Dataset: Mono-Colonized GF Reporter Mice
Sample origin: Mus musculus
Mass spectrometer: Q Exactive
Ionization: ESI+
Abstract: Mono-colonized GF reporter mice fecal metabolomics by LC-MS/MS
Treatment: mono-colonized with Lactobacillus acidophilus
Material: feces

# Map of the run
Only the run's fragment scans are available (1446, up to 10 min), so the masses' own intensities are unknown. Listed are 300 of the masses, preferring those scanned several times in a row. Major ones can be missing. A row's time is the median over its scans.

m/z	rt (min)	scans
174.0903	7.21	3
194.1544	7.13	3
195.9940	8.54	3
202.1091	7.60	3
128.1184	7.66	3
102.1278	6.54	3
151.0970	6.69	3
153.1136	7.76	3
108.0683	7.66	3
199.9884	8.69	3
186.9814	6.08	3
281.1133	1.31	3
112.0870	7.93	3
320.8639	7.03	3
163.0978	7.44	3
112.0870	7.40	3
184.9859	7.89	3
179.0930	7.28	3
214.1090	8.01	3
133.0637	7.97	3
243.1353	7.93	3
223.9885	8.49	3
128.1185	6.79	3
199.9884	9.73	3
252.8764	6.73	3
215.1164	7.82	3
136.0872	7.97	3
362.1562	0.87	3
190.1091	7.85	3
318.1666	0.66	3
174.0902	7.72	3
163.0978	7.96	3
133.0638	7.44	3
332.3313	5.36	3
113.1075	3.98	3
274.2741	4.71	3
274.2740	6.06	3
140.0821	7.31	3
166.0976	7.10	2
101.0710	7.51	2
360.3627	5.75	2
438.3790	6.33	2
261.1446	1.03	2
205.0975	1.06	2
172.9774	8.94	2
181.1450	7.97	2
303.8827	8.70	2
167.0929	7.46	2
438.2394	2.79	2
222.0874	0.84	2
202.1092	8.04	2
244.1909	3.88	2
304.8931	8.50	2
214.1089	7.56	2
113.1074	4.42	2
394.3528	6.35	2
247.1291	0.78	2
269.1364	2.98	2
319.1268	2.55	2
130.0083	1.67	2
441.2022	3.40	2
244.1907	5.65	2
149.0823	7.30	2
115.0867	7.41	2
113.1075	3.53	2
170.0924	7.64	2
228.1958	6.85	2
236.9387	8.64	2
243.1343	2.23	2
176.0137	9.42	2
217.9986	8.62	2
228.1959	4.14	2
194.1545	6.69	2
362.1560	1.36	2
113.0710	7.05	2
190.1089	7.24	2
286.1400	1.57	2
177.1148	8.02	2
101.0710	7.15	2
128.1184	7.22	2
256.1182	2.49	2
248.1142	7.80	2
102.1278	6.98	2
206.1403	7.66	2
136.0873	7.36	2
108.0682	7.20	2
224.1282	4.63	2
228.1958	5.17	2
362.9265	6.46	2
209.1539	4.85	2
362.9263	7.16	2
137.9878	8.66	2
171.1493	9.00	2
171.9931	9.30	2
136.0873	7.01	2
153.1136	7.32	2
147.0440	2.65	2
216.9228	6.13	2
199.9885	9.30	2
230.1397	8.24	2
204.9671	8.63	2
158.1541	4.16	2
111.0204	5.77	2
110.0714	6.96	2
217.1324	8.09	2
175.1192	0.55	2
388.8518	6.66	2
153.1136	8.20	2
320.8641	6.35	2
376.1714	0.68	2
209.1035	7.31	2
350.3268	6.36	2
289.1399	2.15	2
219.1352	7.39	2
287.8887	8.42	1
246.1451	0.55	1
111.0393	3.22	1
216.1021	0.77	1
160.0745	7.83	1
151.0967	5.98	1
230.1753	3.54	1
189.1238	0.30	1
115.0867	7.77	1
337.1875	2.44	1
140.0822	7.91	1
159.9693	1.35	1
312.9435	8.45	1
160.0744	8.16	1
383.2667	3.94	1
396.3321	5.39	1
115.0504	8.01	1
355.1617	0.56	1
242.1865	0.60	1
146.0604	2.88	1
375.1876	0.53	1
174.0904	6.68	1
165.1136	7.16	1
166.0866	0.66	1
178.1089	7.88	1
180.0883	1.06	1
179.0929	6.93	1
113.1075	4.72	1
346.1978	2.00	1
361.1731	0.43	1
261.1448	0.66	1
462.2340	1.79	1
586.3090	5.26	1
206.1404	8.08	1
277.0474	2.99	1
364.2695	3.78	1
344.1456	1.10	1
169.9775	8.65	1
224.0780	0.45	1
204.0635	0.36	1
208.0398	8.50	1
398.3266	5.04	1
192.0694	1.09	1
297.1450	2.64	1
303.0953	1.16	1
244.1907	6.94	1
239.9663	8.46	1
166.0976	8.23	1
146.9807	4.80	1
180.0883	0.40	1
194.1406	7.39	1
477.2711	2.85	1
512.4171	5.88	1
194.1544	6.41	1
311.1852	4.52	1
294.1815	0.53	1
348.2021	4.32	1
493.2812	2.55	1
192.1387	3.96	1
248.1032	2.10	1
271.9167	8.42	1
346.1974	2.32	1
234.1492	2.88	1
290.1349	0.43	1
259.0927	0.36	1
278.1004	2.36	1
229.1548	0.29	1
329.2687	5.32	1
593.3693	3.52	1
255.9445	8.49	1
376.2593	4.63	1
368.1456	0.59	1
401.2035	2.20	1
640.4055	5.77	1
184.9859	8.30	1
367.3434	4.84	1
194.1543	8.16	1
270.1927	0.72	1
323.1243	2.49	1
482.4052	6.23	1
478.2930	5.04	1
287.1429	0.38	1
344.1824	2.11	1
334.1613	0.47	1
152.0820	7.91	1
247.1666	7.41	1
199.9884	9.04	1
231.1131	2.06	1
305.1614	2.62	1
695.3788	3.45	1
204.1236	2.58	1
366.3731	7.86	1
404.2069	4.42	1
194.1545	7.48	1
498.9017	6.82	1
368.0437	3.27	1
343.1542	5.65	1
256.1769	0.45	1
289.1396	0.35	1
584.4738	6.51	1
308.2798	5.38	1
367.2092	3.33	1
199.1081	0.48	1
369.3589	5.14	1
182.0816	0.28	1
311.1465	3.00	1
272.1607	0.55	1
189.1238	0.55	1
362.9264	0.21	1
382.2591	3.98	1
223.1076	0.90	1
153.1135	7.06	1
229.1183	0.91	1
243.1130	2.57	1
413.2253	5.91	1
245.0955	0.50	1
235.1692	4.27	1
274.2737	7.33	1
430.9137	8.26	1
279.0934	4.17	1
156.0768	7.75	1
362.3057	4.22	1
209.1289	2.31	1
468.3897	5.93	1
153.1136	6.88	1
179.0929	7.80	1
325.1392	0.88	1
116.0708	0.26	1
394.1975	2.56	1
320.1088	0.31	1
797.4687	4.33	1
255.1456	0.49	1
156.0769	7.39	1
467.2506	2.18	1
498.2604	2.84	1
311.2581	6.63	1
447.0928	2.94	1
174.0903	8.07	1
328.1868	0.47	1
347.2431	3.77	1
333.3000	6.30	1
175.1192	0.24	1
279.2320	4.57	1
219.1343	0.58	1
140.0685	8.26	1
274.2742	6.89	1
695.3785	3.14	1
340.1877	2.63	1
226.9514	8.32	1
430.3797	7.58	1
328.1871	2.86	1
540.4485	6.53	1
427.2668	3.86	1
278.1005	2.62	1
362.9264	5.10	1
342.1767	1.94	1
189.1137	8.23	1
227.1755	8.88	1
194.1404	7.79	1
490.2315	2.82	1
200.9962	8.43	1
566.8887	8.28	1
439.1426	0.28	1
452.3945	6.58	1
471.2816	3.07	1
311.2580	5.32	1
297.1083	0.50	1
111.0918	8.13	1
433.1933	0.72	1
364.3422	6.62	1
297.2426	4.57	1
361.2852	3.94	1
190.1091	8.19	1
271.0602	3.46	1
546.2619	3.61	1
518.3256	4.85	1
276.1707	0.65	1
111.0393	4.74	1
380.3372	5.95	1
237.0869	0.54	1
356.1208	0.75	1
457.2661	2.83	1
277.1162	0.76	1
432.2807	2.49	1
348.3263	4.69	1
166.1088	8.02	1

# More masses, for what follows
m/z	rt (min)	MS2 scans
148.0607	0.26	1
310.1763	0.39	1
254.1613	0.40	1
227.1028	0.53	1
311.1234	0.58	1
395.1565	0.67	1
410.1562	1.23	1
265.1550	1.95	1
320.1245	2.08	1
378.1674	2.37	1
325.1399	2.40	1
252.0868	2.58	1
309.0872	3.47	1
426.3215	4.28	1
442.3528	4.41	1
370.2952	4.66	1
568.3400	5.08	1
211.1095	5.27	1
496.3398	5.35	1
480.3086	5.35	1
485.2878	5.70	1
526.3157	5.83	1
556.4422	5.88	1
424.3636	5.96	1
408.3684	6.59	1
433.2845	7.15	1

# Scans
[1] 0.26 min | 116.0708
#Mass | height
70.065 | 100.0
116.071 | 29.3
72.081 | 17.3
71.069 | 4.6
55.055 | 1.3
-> Mass differences fit CO2 to 72.081, CH2O2 to 70.065. Tentatively Proline, O=C(O)C1CCCN1 or a related isomer (C5H9NO2, [M+H]+). (p = 0.52). Class: Carboxylic acids and derivatives.
Possible structures for C5H9NO2 [M+H]+ (probability): Proline, O=C(O)C1CCCN1 44%; something else 56%

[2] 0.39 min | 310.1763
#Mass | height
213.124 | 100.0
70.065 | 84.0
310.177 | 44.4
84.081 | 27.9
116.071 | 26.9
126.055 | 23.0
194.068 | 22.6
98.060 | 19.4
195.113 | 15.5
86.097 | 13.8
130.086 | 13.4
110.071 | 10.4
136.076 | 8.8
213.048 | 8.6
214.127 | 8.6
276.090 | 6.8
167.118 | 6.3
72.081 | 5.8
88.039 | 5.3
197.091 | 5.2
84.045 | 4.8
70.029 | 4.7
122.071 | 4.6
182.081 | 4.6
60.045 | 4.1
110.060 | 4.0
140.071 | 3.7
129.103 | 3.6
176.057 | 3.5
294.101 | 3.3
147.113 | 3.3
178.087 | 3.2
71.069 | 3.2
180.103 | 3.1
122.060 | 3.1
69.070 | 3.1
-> [M+H]+ of C15H23N3O4; probably Pro-Pro-Pro, O=C(O)C1CCCN1C(=O)C1CCCN1C(=O)C1CCCN1 or a near isomer. (p = 0.73) Class: Polypeptides.

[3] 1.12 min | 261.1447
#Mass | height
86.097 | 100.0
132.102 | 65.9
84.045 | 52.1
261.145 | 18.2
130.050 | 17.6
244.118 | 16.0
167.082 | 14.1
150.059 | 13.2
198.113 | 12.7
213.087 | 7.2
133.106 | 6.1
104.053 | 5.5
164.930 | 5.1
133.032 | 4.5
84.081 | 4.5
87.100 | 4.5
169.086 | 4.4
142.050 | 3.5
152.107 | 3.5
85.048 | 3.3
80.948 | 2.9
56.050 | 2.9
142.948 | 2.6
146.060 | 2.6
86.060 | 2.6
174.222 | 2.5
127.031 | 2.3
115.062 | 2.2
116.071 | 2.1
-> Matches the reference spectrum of gamma-Glutamylleucine. Formula C11H20N2O5, ion [M+H]+, structure C(CC(O)=NC(CC(C)C)C(=O)O)C(N)C(=O)O. Isomers are not excluded. Class: Carboxylic acids and derivatives.

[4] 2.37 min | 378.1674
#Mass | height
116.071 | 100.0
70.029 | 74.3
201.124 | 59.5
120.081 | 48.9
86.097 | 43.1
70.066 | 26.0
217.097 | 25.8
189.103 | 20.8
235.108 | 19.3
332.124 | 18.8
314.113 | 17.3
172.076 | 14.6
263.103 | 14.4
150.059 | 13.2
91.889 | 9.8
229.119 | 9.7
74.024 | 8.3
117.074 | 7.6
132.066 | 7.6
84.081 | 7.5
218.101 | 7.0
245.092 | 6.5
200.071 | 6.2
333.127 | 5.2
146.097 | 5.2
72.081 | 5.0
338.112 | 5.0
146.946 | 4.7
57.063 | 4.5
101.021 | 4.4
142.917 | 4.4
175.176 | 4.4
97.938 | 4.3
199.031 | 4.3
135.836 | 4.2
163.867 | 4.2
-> Tentatively Asp-Phe-Pro, NC(CC(=O)O)C(=O)NC(Cc1ccccc1)C(=O)N1CCCC1C(=O)O or a related isomer (C18H23N3O6, [M+H]+). (p = 0.66)

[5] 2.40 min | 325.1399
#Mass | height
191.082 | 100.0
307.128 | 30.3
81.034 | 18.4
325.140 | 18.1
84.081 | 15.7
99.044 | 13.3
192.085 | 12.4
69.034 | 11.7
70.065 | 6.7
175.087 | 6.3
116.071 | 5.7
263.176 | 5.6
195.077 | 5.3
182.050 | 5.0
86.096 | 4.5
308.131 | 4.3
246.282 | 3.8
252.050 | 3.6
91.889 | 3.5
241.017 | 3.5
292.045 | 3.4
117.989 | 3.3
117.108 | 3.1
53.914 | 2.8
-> Mass differences fit H2O to 307.128. [M+H]+ of C15H20N2O6, probably Quinoxalinedione + 2Methyl +, Cc1cc2[nH]c(=O)c(=O)n(CC(O)C(O)C(O)CO)c2cc1C. (p = 0.80). Class: Diazanaphthalenes.
Possible structures for C15H20N2O6 [M+H]+ (probability): Quinoxalinedione + 2Methyl +, Cc1cc2[nH]c(=O)c(=O)n(CC(O)C(O)C(O)CO)c2cc1C 80%; something else 20%

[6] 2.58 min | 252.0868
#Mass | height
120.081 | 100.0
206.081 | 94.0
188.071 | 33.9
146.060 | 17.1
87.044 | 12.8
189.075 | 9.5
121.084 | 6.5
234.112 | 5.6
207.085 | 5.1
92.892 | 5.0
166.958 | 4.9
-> Mass differences fit CH2O2 to 206.081, CH2O2 + H2O to 188.071. [M+H]+ of C12H13NO5, probably n-carboxyacetyl-d-phenylalanine, O=C(O)CC(=O)NC(Cc1ccccc1)C(=O)O. (p = 0.74). Class: Carboxylic acids and derivatives.
Possible structures for C12H13NO5 [M+H]+ (probability): n-carboxyacetyl-d-phenylalanine, O=C(O)CC(=O)NC(Cc1ccccc1)C(=O)O 74%; something else 26%

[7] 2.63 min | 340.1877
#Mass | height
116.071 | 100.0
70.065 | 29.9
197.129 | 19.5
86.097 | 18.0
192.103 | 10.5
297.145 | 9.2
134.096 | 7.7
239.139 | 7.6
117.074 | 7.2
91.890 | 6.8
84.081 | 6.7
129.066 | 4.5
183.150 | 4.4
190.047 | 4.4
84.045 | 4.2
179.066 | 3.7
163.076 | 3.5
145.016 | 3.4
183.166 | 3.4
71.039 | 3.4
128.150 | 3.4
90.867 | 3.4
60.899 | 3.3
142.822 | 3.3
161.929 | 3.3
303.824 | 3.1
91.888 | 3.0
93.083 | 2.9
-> Tentatively CCC(C)C(NC(=O)C1CCC(=O)N1)C(=O)N1CCCC1C(=O)O or a related isomer (C16H25N3O5, [M+H]+). (p = 0.57)

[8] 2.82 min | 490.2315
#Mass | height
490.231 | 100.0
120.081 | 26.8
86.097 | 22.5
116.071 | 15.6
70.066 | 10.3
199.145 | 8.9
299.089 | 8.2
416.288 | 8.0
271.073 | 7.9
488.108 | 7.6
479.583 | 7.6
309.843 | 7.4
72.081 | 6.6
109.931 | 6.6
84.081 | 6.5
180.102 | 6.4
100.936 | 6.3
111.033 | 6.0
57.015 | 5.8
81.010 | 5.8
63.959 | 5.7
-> Tentatively COc1cc(C=CC(=O)N(CCCCN)CCCNC(=O)C=Cc2ccc(O)cc2)ccc1O or a related isomer (C26H33N3O5, [M+Na]+). Another ion of the same compound would help confirm this. (p = 0.52)

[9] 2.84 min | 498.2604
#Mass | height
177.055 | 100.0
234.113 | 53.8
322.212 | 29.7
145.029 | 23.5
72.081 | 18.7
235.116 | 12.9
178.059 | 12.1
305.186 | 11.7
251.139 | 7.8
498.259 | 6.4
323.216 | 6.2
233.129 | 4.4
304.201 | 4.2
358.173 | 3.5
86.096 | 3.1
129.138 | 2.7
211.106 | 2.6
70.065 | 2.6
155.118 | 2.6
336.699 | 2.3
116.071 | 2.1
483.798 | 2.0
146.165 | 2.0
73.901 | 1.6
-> Neutral formula C27H35N3O6 ([M+H]+); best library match Di-feruloyl-spermidine, SMILES COc1cc(C=CC(=O)NCCCNCCCCNC(=O)C=Cc2ccc(O)c(OC)c2)ccc1O. Class: Phenols.

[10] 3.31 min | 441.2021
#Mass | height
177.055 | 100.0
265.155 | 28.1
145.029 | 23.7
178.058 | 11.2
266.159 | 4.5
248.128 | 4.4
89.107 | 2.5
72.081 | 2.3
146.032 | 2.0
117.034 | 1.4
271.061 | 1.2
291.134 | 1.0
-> Putatively Diferuloyl putrescine (C24H28N2O6, [M+H]+): COc1cc(C=CC(=O)NCCCCNC(=O)C=Cc2ccc(O)c(OC)c2)ccc1O Regioisomers cannot be ruled out by MS2. Compound class: Benzenoids / Phenols.

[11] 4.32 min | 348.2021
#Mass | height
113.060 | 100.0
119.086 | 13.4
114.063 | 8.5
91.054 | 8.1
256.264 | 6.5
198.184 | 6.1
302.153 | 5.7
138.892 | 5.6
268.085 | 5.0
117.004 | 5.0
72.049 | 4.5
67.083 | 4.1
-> [M+NH4]+ of C16H26O7; best candidate, uncertain: Tetraethylene glycol dimethacrylate, C=C(C)C(=O)OCCOCCOCCOCCOC(=O)C(=C)C. A better scan would help confirm this. (p = 0.61).
Possible structures for C16H26O7 [M+NH4]+ (probability): Tetraethylene glycol dimethacrylate, C=C(C)C(=O)OCCOCCOCCOCCOC(=O)C(=C)C 61%; something else 39%

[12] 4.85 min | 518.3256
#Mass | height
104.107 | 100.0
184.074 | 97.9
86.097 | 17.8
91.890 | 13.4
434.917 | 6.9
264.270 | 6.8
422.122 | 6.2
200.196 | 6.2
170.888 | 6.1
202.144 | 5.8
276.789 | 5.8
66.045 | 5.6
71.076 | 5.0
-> Lipid: LPC 18:3 (C26H48NO7P, [M+H]+). Double-bond position and branching are not determined.

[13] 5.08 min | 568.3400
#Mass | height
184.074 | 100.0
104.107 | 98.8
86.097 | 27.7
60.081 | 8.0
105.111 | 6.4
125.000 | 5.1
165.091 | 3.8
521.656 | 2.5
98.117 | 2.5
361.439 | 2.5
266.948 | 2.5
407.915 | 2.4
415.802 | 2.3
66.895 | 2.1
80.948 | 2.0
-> LPC 22:6, C30H50NO7P, [M+H]+; lysophosphatidylcholine by its class-specific fragments.

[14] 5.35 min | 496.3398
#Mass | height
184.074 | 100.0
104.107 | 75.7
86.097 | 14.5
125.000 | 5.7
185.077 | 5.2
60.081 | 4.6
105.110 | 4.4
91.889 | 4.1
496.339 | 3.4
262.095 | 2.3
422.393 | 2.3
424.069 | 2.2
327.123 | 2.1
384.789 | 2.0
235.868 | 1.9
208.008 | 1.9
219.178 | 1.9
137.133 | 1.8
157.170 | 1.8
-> [M+H]+ of LPC 16:0, C24H50NO7P (rule-based lipid annotation).

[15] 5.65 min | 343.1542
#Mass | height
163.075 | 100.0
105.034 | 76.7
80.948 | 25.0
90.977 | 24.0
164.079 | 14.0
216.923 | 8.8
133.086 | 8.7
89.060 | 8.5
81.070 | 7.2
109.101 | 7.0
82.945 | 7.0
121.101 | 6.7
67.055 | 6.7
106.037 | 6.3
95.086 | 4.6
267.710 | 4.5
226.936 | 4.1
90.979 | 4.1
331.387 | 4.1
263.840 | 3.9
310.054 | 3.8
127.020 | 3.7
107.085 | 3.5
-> Tentatively Di(propylene glycol) dibenzoate, CC(COCC(C)OC(=O)c1ccccc1)OC(=O)c1ccccc1 or a related isomer (C20H22O5, [M+H]+). (p = 0.66). Class: Benzene and substituted derivatives.
Possible structures for C20H22O5 [M+H]+ (probability): Di(propylene glycol) dibenzoate, CC(COCC(C)OC(=O)c1ccccc1)OC(=O)c1ccccc1 30%; 2-(2-benzoyloxypropoxy)propyl benzoate, CC(COC(=O)c1ccccc1)OCC(C)OC(=O)c1ccccc1 18%; 3-(3-benzoyloxypropoxy)propyl benzoate, O=C(OCCCOCCCOC(=O)c1ccccc1)c1ccccc1 9%; 1-(1-benzoyloxypropoxy)propyl benzoate, CCC(OC(=O)c1ccccc1)OC(CC)OC(=O)c1ccccc1 4%; something else 39%

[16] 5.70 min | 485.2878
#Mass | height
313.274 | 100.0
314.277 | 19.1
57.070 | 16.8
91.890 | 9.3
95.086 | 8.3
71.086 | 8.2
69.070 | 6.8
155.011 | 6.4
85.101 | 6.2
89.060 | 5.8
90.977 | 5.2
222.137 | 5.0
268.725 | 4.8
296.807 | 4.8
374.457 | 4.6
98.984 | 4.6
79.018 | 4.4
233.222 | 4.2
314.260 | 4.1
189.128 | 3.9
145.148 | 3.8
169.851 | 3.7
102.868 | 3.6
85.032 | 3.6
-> A weak lead: LPG 16:0, C22H45O9P, [M+H]+. (p = 0.61)

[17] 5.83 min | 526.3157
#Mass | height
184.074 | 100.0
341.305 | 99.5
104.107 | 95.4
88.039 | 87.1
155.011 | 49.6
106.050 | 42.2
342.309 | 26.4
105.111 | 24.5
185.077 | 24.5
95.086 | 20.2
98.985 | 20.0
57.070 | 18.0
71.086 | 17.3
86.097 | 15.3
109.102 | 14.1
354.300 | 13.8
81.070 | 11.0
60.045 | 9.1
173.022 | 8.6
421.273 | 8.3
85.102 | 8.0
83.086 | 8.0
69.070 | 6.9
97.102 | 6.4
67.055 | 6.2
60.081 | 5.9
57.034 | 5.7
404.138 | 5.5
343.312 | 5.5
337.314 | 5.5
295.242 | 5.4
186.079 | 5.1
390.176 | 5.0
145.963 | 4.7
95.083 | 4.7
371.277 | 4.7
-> A weak lead: LPS 18:0, C24H48NO9P, [M+H]+. (p = 0.91)

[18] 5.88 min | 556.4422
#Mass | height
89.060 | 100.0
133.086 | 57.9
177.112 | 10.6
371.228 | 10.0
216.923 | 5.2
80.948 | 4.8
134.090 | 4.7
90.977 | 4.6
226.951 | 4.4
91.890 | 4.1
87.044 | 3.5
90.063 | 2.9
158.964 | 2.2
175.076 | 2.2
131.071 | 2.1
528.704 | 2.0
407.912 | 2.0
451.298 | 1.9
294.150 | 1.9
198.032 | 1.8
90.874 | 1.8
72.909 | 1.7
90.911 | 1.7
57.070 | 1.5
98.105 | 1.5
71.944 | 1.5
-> [M+NH4]+ of C28H58O9; probably Octaethylene glycol monododecyl ether, CCCCCCCCCCCCOCCOCCOCCOCCOCCOCCOCCOCCO or a near isomer. (p = 0.72) Class: Organooxygen compounds.

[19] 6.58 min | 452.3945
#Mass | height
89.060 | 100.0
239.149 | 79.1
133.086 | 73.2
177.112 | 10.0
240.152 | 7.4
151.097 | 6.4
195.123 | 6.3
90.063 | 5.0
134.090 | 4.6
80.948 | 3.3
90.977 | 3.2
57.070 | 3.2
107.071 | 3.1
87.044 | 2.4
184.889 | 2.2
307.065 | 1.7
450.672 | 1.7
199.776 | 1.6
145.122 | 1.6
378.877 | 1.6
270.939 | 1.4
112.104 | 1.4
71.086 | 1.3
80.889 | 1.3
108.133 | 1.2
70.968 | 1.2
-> [M+NH4]+ of C24H50O6; probably CCCCCCCCCCCCCCOCCOCCOCCOCCOCCO or a near isomer. (p = 0.74) Class: Organooxygen compounds.

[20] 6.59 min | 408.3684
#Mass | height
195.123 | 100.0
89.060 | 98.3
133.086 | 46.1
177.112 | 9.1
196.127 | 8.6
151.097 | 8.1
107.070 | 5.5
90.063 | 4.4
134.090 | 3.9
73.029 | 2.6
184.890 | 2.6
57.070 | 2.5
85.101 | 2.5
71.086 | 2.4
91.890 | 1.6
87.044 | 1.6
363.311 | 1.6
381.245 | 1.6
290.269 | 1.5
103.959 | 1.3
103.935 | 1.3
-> Tentatively 2-[2-[2-(2-tetradecoxyethoxy)ethoxy]ethoxy]ethanol, CCCCCCCCCCCCCCOCCOCCOCCOCCO or a related isomer (C22H46O5, [M+NH4]+). (p = 0.64) Class: Organooxygen compounds.

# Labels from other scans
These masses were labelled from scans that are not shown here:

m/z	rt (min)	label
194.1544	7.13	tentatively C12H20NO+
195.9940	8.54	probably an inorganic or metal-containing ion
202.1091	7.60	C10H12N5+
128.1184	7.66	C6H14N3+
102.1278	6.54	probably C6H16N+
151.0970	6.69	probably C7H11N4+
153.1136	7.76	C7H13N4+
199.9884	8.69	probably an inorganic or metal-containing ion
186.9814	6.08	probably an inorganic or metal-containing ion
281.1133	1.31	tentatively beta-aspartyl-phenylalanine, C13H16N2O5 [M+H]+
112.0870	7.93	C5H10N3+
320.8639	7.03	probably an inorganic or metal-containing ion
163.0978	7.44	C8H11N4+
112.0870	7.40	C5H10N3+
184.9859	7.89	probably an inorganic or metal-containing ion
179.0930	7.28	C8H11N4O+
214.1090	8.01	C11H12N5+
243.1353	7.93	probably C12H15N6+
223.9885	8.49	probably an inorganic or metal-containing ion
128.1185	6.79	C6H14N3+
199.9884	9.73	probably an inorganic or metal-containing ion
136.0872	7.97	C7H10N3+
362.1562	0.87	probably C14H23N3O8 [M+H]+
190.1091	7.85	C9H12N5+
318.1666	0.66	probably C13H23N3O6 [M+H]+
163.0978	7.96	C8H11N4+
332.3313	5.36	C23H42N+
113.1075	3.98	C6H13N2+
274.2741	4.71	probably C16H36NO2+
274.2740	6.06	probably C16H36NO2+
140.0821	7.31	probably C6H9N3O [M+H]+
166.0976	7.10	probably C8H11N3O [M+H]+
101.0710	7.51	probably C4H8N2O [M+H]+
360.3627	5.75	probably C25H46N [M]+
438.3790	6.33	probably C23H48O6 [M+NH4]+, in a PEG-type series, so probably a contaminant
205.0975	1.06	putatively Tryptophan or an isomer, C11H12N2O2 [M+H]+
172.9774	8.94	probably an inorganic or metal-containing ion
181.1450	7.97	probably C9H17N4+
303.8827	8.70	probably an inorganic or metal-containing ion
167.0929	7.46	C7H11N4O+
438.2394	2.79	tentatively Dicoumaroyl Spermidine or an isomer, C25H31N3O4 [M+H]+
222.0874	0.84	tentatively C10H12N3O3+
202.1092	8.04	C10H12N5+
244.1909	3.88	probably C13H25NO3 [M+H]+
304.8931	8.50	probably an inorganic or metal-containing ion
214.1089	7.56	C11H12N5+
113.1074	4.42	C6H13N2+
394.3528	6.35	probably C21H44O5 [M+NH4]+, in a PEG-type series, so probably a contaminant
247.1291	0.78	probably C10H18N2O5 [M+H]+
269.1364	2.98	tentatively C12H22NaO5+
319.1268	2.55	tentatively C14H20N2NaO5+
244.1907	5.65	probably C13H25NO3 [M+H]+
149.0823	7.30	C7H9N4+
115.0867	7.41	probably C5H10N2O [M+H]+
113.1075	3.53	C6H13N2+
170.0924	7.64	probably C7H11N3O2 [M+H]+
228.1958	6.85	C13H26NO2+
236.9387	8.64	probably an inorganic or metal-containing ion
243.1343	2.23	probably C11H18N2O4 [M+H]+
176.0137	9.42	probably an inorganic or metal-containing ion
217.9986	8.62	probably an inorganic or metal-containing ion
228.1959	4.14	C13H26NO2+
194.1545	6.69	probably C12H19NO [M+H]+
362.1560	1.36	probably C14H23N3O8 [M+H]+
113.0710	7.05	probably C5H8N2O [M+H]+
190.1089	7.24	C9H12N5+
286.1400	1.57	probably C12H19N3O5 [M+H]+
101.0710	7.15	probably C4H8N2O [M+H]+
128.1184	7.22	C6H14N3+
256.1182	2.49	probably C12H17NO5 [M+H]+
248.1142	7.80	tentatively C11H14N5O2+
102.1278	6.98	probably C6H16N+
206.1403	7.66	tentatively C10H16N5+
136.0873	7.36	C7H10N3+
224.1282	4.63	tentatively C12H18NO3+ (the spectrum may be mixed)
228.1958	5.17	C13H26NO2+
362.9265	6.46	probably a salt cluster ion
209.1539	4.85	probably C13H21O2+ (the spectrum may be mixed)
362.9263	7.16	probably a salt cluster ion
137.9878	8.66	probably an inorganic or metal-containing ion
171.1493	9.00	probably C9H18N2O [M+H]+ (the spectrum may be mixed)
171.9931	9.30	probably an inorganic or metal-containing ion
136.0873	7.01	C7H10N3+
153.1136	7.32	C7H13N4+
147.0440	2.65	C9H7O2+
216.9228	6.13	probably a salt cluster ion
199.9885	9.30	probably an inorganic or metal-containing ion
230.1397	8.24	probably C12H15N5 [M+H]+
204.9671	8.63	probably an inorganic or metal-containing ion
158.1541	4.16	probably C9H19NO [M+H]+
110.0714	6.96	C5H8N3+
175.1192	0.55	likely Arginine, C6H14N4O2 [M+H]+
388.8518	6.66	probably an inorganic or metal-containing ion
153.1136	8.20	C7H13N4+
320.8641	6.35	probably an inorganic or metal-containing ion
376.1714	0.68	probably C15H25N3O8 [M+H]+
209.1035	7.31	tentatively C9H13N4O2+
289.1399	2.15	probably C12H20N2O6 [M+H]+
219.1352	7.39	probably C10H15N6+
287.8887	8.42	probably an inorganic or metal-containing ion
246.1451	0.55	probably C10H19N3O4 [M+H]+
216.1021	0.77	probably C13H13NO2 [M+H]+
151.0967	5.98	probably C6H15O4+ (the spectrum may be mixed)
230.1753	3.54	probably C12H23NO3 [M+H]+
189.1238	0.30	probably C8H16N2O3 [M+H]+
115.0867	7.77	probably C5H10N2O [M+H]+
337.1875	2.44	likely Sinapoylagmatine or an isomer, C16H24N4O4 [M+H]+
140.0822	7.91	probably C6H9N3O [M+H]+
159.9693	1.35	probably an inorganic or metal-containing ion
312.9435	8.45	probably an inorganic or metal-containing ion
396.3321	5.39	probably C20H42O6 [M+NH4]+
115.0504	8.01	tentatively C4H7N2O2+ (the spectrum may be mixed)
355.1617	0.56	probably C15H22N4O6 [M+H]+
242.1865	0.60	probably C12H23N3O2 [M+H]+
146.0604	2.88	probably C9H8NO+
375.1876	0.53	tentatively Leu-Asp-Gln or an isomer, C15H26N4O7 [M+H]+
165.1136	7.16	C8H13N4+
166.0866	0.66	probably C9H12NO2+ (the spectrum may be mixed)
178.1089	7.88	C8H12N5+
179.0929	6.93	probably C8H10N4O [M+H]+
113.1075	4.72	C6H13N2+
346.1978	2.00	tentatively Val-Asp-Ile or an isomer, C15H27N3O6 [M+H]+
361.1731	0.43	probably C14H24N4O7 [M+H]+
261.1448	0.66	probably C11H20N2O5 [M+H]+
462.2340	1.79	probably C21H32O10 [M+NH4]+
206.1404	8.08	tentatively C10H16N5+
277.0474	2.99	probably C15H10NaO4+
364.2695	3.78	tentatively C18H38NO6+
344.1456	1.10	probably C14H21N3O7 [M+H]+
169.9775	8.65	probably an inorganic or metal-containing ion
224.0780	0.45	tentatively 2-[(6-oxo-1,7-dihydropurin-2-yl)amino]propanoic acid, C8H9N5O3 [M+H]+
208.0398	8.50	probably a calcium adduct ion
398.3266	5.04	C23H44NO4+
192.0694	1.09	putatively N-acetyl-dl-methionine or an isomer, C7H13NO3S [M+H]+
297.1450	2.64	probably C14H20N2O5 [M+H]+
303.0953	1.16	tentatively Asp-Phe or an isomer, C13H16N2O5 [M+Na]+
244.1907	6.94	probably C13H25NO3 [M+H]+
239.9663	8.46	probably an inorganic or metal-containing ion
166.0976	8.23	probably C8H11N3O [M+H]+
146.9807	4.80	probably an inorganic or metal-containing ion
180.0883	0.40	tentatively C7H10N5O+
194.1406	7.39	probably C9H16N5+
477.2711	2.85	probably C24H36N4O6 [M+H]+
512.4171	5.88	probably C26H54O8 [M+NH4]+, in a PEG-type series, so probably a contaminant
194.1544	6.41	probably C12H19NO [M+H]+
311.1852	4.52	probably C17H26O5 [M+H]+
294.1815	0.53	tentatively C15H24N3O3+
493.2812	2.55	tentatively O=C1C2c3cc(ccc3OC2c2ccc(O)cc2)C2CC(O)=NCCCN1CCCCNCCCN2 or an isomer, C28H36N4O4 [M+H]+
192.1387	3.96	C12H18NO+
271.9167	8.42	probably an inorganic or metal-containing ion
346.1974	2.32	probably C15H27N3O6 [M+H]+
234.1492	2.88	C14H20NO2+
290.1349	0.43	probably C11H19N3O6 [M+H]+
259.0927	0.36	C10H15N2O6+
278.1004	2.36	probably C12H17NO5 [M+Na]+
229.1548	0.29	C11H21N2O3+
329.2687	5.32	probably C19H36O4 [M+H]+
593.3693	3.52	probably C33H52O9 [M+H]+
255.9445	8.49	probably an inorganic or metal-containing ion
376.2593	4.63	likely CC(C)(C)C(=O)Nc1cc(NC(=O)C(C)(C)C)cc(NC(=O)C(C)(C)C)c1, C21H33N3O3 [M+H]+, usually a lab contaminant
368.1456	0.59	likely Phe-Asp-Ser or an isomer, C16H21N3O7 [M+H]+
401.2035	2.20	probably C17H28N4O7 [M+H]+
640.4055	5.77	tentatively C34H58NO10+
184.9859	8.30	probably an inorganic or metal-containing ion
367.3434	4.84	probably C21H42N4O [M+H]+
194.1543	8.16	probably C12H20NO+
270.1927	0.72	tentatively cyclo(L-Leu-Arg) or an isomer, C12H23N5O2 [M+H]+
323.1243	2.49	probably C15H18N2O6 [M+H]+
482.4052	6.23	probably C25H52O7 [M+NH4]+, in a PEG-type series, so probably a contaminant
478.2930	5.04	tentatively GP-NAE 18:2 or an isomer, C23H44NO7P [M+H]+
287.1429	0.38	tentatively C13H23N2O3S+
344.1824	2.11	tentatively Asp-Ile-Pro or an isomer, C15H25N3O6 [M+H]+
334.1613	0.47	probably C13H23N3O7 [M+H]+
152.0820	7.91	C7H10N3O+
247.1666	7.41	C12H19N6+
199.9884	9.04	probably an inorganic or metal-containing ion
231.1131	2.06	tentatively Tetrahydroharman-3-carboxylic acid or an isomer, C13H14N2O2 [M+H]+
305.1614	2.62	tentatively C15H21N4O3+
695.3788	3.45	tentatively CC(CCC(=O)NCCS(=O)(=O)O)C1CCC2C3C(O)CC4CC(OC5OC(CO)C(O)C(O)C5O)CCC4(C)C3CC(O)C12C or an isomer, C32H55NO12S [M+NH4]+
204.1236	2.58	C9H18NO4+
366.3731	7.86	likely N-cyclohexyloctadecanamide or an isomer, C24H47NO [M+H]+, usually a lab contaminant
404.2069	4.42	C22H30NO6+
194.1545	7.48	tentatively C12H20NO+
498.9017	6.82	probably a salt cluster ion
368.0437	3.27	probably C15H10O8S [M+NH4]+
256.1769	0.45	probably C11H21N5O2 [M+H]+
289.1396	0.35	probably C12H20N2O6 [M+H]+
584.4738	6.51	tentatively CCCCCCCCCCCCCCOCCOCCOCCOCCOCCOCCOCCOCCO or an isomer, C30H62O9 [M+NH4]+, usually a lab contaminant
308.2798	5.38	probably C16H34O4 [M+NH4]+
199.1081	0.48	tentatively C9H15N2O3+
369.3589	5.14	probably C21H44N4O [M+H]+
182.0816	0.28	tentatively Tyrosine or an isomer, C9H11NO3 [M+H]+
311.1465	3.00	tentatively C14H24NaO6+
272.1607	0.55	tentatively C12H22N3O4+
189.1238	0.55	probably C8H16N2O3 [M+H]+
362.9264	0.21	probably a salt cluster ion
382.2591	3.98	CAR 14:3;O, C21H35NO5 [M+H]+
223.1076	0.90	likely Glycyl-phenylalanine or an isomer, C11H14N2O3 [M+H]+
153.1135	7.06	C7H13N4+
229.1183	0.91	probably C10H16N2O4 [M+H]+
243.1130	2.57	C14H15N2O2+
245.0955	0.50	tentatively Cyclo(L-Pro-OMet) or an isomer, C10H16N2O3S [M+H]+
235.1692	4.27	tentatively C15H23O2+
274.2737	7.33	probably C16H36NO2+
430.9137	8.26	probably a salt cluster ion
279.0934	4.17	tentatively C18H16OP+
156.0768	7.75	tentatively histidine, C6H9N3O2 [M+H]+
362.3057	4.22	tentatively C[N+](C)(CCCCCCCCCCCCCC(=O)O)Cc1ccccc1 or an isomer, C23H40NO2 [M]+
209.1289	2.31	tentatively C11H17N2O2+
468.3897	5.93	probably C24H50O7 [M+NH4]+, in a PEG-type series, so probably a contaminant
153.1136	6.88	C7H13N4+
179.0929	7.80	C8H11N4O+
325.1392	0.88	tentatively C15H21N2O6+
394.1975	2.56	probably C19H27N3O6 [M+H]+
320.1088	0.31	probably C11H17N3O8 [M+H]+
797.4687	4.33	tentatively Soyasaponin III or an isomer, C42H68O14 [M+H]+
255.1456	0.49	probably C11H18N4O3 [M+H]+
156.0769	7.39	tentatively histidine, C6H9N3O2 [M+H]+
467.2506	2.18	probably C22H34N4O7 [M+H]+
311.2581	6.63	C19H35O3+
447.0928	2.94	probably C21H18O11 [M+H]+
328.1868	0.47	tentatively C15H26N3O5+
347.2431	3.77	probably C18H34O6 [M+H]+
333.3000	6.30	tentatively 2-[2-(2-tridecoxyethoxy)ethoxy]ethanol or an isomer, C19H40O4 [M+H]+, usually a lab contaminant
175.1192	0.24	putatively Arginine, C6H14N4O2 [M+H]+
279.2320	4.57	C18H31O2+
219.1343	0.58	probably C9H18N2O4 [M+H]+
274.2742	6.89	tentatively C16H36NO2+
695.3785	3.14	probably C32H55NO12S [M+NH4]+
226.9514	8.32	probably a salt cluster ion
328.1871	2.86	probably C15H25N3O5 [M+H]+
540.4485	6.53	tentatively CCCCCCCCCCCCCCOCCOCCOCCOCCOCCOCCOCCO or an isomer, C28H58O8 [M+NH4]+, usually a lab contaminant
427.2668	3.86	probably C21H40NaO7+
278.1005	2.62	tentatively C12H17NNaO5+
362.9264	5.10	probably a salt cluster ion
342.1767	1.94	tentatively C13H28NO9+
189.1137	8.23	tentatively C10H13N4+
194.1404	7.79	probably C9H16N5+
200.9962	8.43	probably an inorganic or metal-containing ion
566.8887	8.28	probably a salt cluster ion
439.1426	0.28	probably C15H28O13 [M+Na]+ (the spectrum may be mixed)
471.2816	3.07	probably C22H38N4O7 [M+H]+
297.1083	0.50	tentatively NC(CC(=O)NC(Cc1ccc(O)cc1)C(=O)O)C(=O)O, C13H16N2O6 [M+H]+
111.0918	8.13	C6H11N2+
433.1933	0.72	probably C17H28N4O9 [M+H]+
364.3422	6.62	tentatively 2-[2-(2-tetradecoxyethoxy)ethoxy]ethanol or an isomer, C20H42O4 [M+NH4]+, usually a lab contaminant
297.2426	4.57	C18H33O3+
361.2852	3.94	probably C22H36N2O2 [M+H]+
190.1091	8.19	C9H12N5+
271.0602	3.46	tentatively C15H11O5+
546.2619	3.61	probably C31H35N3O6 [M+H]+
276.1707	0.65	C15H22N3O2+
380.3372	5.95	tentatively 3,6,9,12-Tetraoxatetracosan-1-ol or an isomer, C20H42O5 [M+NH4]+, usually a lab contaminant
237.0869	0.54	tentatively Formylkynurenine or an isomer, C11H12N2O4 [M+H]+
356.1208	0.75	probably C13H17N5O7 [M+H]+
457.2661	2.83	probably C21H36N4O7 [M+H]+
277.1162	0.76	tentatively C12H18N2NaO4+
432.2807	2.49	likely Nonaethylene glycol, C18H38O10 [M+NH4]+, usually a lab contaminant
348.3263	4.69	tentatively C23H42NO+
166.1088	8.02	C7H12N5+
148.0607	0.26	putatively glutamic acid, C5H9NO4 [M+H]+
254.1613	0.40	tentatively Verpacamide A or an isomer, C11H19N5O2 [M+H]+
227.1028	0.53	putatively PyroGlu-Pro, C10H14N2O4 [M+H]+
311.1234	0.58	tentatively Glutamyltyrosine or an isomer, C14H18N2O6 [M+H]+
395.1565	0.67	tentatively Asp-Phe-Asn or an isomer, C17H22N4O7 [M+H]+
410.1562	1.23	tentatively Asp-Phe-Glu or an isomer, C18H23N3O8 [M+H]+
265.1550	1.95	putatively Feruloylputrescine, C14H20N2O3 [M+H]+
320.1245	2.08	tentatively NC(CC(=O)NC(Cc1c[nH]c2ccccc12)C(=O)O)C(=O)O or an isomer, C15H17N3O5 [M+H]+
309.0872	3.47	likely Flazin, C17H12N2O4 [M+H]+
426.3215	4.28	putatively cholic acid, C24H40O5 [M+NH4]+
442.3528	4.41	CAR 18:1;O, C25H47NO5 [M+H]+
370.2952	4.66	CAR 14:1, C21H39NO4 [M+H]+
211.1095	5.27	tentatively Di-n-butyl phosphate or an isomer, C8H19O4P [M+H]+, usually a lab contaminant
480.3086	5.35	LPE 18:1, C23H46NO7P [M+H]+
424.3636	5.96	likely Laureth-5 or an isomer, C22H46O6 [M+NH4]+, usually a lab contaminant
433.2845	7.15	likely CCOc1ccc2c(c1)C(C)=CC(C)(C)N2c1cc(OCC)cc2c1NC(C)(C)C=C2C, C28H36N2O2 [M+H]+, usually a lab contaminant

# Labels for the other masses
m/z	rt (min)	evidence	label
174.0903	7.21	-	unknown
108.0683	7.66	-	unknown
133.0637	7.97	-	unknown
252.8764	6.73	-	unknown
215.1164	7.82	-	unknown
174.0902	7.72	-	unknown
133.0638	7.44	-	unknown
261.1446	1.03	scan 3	putatively gamma-Glutamylleucine or an isomer, C11H20N2O5 [M+H]+
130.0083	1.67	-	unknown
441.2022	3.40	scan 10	putatively Diferuloyl putrescine, C24H28N2O6 [M+H]+
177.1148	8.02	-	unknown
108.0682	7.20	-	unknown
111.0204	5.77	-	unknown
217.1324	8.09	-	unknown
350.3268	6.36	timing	probably [M+NH4]+ of the molecule that gives 333.3000 (tentatively 2-[2-(2-tridecoxyethoxy)ethoxy]ethanol or an isomer), usually a lab contaminant
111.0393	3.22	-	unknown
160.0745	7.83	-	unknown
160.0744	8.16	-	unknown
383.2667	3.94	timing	probably [M+Na]+ of the molecule that gives 361.2852 (C22H36N2O2)
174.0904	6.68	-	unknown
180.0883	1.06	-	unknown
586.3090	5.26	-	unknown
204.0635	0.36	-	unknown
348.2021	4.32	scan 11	tentatively Tetraethylene glycol dimethacrylate, C16H26O7 [M+NH4]+, usually a lab contaminant
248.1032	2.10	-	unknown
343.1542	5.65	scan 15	tentatively Di(propylene glycol) dibenzoate or an isomer, C20H22O5 [M+H]+, usually a lab contaminant
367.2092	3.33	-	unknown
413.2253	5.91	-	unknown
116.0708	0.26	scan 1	tentatively Proline or an isomer, C5H9NO2 [M+H]+
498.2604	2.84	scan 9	putatively Di-feruloyl-spermidine, C27H35N3O6 [M+H]+
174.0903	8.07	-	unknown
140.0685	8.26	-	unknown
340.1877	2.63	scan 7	tentatively CCC(C)C(NC(=O)C1CCC(=O)N1)C(=O)N1CCCC1C(=O)O or an isomer, C16H25N3O5 [M+H]+
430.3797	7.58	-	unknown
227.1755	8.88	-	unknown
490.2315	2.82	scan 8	tentatively COc1cc(C=CC(=O)N(CCCCN)CCCNC(=O)C=Cc2ccc(O)cc2)ccc1O or an isomer, C26H33N3O5 [M+Na]+
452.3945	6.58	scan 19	likely CCCCCCCCCCCCCCOCCOCCOCCOCCOCCO or an isomer, C24H50O6 [M+NH4]+, usually a lab contaminant
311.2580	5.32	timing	probably [M+H-H2O]+ of the molecule that gives 329.2687 (C19H36O4)
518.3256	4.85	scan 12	LPC 18:3, C26H48NO7P [M+H]+
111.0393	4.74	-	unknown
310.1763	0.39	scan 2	likely Pro-Pro-Pro or an isomer, C15H23N3O4 [M+H]+
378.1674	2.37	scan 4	tentatively Asp-Phe-Pro or an isomer, C18H23N3O6 [M+H]+
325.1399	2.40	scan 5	likely Quinoxalinedione + 2Methyl +, C15H20N2O6 [M+H]+
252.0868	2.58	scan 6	likely n-carboxyacetyl-d-phenylalanine, C12H13NO5 [M+H]+
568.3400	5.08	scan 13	LPC 22:6, C30H50NO7P [M+H]+
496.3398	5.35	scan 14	LPC 16:0, C24H50NO7P [M+H]+
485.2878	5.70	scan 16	tentatively LPG 16:0, C22H45O9P [M+H]+
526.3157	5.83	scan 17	tentatively LPS 18:0, C24H48NO9P [M+H]+
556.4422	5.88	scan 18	likely Octaethylene glycol monododecyl ether or an isomer, C28H58O9 [M+NH4]+, usually a lab contaminant
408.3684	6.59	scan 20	tentatively 2-[2-[2-(2-tetradecoxyethoxy)ethoxy]ethoxy]ethanol or an isomer, C22H46O5 [M+NH4]+, usually a lab contaminant

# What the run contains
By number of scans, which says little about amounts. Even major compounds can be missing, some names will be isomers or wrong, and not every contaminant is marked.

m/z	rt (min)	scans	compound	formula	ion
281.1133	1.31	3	tentatively beta-aspartyl-phenylalanine	C13H16N2O5	[M+H]+
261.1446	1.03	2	putatively gamma-Glutamylleucine or an isomer	C11H20N2O5	[M+H]+
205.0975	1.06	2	putatively Tryptophan or an isomer	C11H12N2O2	[M+H]+
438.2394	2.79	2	tentatively Dicoumaroyl Spermidine or an isomer	C25H31N3O4	[M+H]+
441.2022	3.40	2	putatively Diferuloyl putrescine	C24H28N2O6	[M+H]+
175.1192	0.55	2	likely Arginine	C6H14N4O2	[M+H]+
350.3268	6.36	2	tentatively 2-[2-(2-tridecoxyethoxy)ethoxy]ethanol or an isomer, usually a lab contaminant	C19H40O4	probably [M+NH4]+
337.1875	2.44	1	likely Sinapoylagmatine or an isomer	C16H24N4O4	[M+H]+
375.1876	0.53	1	tentatively Leu-Asp-Gln or an isomer	C15H26N4O7	[M+H]+
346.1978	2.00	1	tentatively Val-Asp-Ile or an isomer	C15H27N3O6	[M+H]+
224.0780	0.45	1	tentatively 2-[(6-oxo-1,7-dihydropurin-2-yl)amino]propanoic acid	C8H9N5O3	[M+H]+
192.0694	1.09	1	putatively N-acetyl-dl-methionine or an isomer	C7H13NO3S	[M+H]+
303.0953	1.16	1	tentatively Asp-Phe or an isomer	C13H16N2O5	[M+Na]+
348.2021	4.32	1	tentatively Tetraethylene glycol dimethacrylate, usually a lab contaminant	C16H26O7	[M+NH4]+
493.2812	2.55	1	tentatively O=C1C2c3cc(ccc3OC2c2ccc(O)cc2)C2CC(O)=NCCCN1CCCCNCCCN2 or an isomer	C28H36N4O4	[M+H]+
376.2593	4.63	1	likely CC(C)(C)C(=O)Nc1cc(NC(=O)C(C)(C)C)cc(NC(=O)C(C)(C)C)c1, usually a lab contaminant	C21H33N3O3	[M+H]+
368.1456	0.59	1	likely Phe-Asp-Ser or an isomer	C16H21N3O7	[M+H]+
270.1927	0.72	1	tentatively cyclo(L-Leu-Arg) or an isomer	C12H23N5O2	[M+H]+
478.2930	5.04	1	tentatively GP-NAE 18:2 or an isomer	C23H44NO7P	[M+H]+
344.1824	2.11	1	tentatively Asp-Ile-Pro or an isomer	C15H25N3O6	[M+H]+
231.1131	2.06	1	tentatively Tetrahydroharman-3-carboxylic acid or an isomer	C13H14N2O2	[M+H]+
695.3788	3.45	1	tentatively CC(CCC(=O)NCCS(=O)(=O)O)C1CCC2C3C(O)CC4CC(OC5OC(CO)C(O)C(O)C5O)CCC4(C)C3CC(O)C12C or an isomer	C32H55NO12S	[M+NH4]+
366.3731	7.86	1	likely N-cyclohexyloctadecanamide or an isomer, usually a lab contaminant	C24H47NO	[M+H]+
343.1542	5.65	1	tentatively Di(propylene glycol) dibenzoate or an isomer, usually a lab contaminant	C20H22O5	[M+H]+
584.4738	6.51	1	tentatively CCCCCCCCCCCCCCOCCOCCOCCOCCOCCOCCOCCOCCO or an isomer, usually a lab contaminant	C30H62O9	[M+NH4]+
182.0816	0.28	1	tentatively Tyrosine or an isomer	C9H11NO3	[M+H]+
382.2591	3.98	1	CAR 14:3;O	C21H35NO5	[M+H]+
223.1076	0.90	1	likely Glycyl-phenylalanine or an isomer	C11H14N2O3	[M+H]+
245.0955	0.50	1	tentatively Cyclo(L-Pro-OMet) or an isomer	C10H16N2O3S	[M+H]+
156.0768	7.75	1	tentatively histidine	C6H9N3O2	[M+H]+
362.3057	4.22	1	tentatively C[N+](C)(CCCCCCCCCCCCCC(=O)O)Cc1ccccc1 or an isomer	C23H40NO2	[M]+
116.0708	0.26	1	tentatively Proline or an isomer	C5H9NO2	[M+H]+
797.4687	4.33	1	tentatively Soyasaponin III or an isomer	C42H68O14	[M+H]+
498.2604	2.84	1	putatively Di-feruloyl-spermidine	C27H35N3O6	[M+H]+
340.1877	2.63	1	tentatively CCC(C)C(NC(=O)C1CCC(=O)N1)C(=O)N1CCCC1C(=O)O or an isomer	C16H25N3O5	[M+H]+
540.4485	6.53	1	tentatively CCCCCCCCCCCCCCOCCOCCOCCOCCOCCOCCOCCO or an isomer, usually a lab contaminant	C28H58O8	[M+NH4]+
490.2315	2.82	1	tentatively COc1cc(C=CC(=O)N(CCCCN)CCCNC(=O)C=Cc2ccc(O)cc2)ccc1O or an isomer	C26H33N3O5	[M+Na]+
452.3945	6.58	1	likely CCCCCCCCCCCCCCOCCOCCOCCOCCOCCO or an isomer, usually a lab contaminant	C24H50O6	[M+NH4]+
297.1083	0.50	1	tentatively NC(CC(=O)NC(Cc1ccc(O)cc1)C(=O)O)C(=O)O	C13H16N2O6	[M+H]+
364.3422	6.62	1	tentatively 2-[2-(2-tetradecoxyethoxy)ethoxy]ethanol or an isomer, usually a lab contaminant	C20H42O4	[M+NH4]+
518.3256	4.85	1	LPC 18:3	C26H48NO7P	[M+H]+
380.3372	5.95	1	tentatively 3,6,9,12-Tetraoxatetracosan-1-ol or an isomer, usually a lab contaminant	C20H42O5	[M+NH4]+
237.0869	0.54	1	tentatively Formylkynurenine or an isomer	C11H12N2O4	[M+H]+
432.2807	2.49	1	likely Nonaethylene glycol, usually a lab contaminant	C18H38O10	[M+NH4]+
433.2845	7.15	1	likely CCOc1ccc2c(c1)C(C)=CC(C)(C)N2c1cc(OCC)cc2c1NC(C)(C)C=C2C, usually a lab contaminant	C28H36N2O2	[M+H]+
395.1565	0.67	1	tentatively Asp-Phe-Asn or an isomer	C17H22N4O7	[M+H]+
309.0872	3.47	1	likely Flazin	C17H12N2O4	[M+H]+
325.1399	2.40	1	likely Quinoxalinedione + 2Methyl +	C15H20N2O6	[M+H]+
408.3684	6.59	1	tentatively 2-[2-[2-(2-tetradecoxyethoxy)ethoxy]ethoxy]ethanol or an isomer, usually a lab contaminant	C22H46O5	[M+NH4]+
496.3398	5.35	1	LPC 16:0	C24H50NO7P	[M+H]+
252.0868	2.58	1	likely n-carboxyacetyl-d-phenylalanine	C12H13NO5	[M+H]+
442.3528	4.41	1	CAR 18:1;O	C25H47NO5	[M+H]+
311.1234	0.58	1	tentatively Glutamyltyrosine or an isomer	C14H18N2O6	[M+H]+
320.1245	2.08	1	tentatively NC(CC(=O)NC(Cc1c[nH]c2ccccc12)C(=O)O)C(=O)O or an isomer	C15H17N3O5	[M+H]+
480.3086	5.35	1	LPE 18:1	C23H46NO7P	[M+H]+
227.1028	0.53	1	putatively PyroGlu-Pro	C10H14N2O4	[M+H]+
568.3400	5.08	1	LPC 22:6	C30H50NO7P	[M+H]+
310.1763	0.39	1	likely Pro-Pro-Pro or an isomer	C15H23N3O4	[M+H]+
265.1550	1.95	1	putatively Feruloylputrescine	C14H20N2O3	[M+H]+
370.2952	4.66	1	CAR 14:1	C21H39NO4	[M+H]+
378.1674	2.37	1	tentatively Asp-Phe-Pro or an isomer	C18H23N3O6	[M+H]+
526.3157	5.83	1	tentatively LPS 18:0	C24H48NO9P	[M+H]+
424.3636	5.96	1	likely Laureth-5 or an isomer, usually a lab contaminant	C22H46O6	[M+NH4]+
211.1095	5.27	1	tentatively Di-n-butyl phosphate or an isomer, usually a lab contaminant	C8H19O4P	[M+H]+
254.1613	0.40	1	tentatively Verpacamide A or an isomer	C11H19N5O2	[M+H]+
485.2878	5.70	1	tentatively LPG 16:0	C22H45O9P	[M+H]+
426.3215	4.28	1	putatively cholic acid	C24H40O5	[M+NH4]+
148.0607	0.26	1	putatively glutamic acid	C5H9NO4	[M+H]+
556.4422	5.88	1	likely Octaethylene glycol monododecyl ether or an isomer, usually a lab contaminant	C28H58O9	[M+NH4]+
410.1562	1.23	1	tentatively Asp-Phe-Glu or an isomer	C18H23N3O8	[M+H]+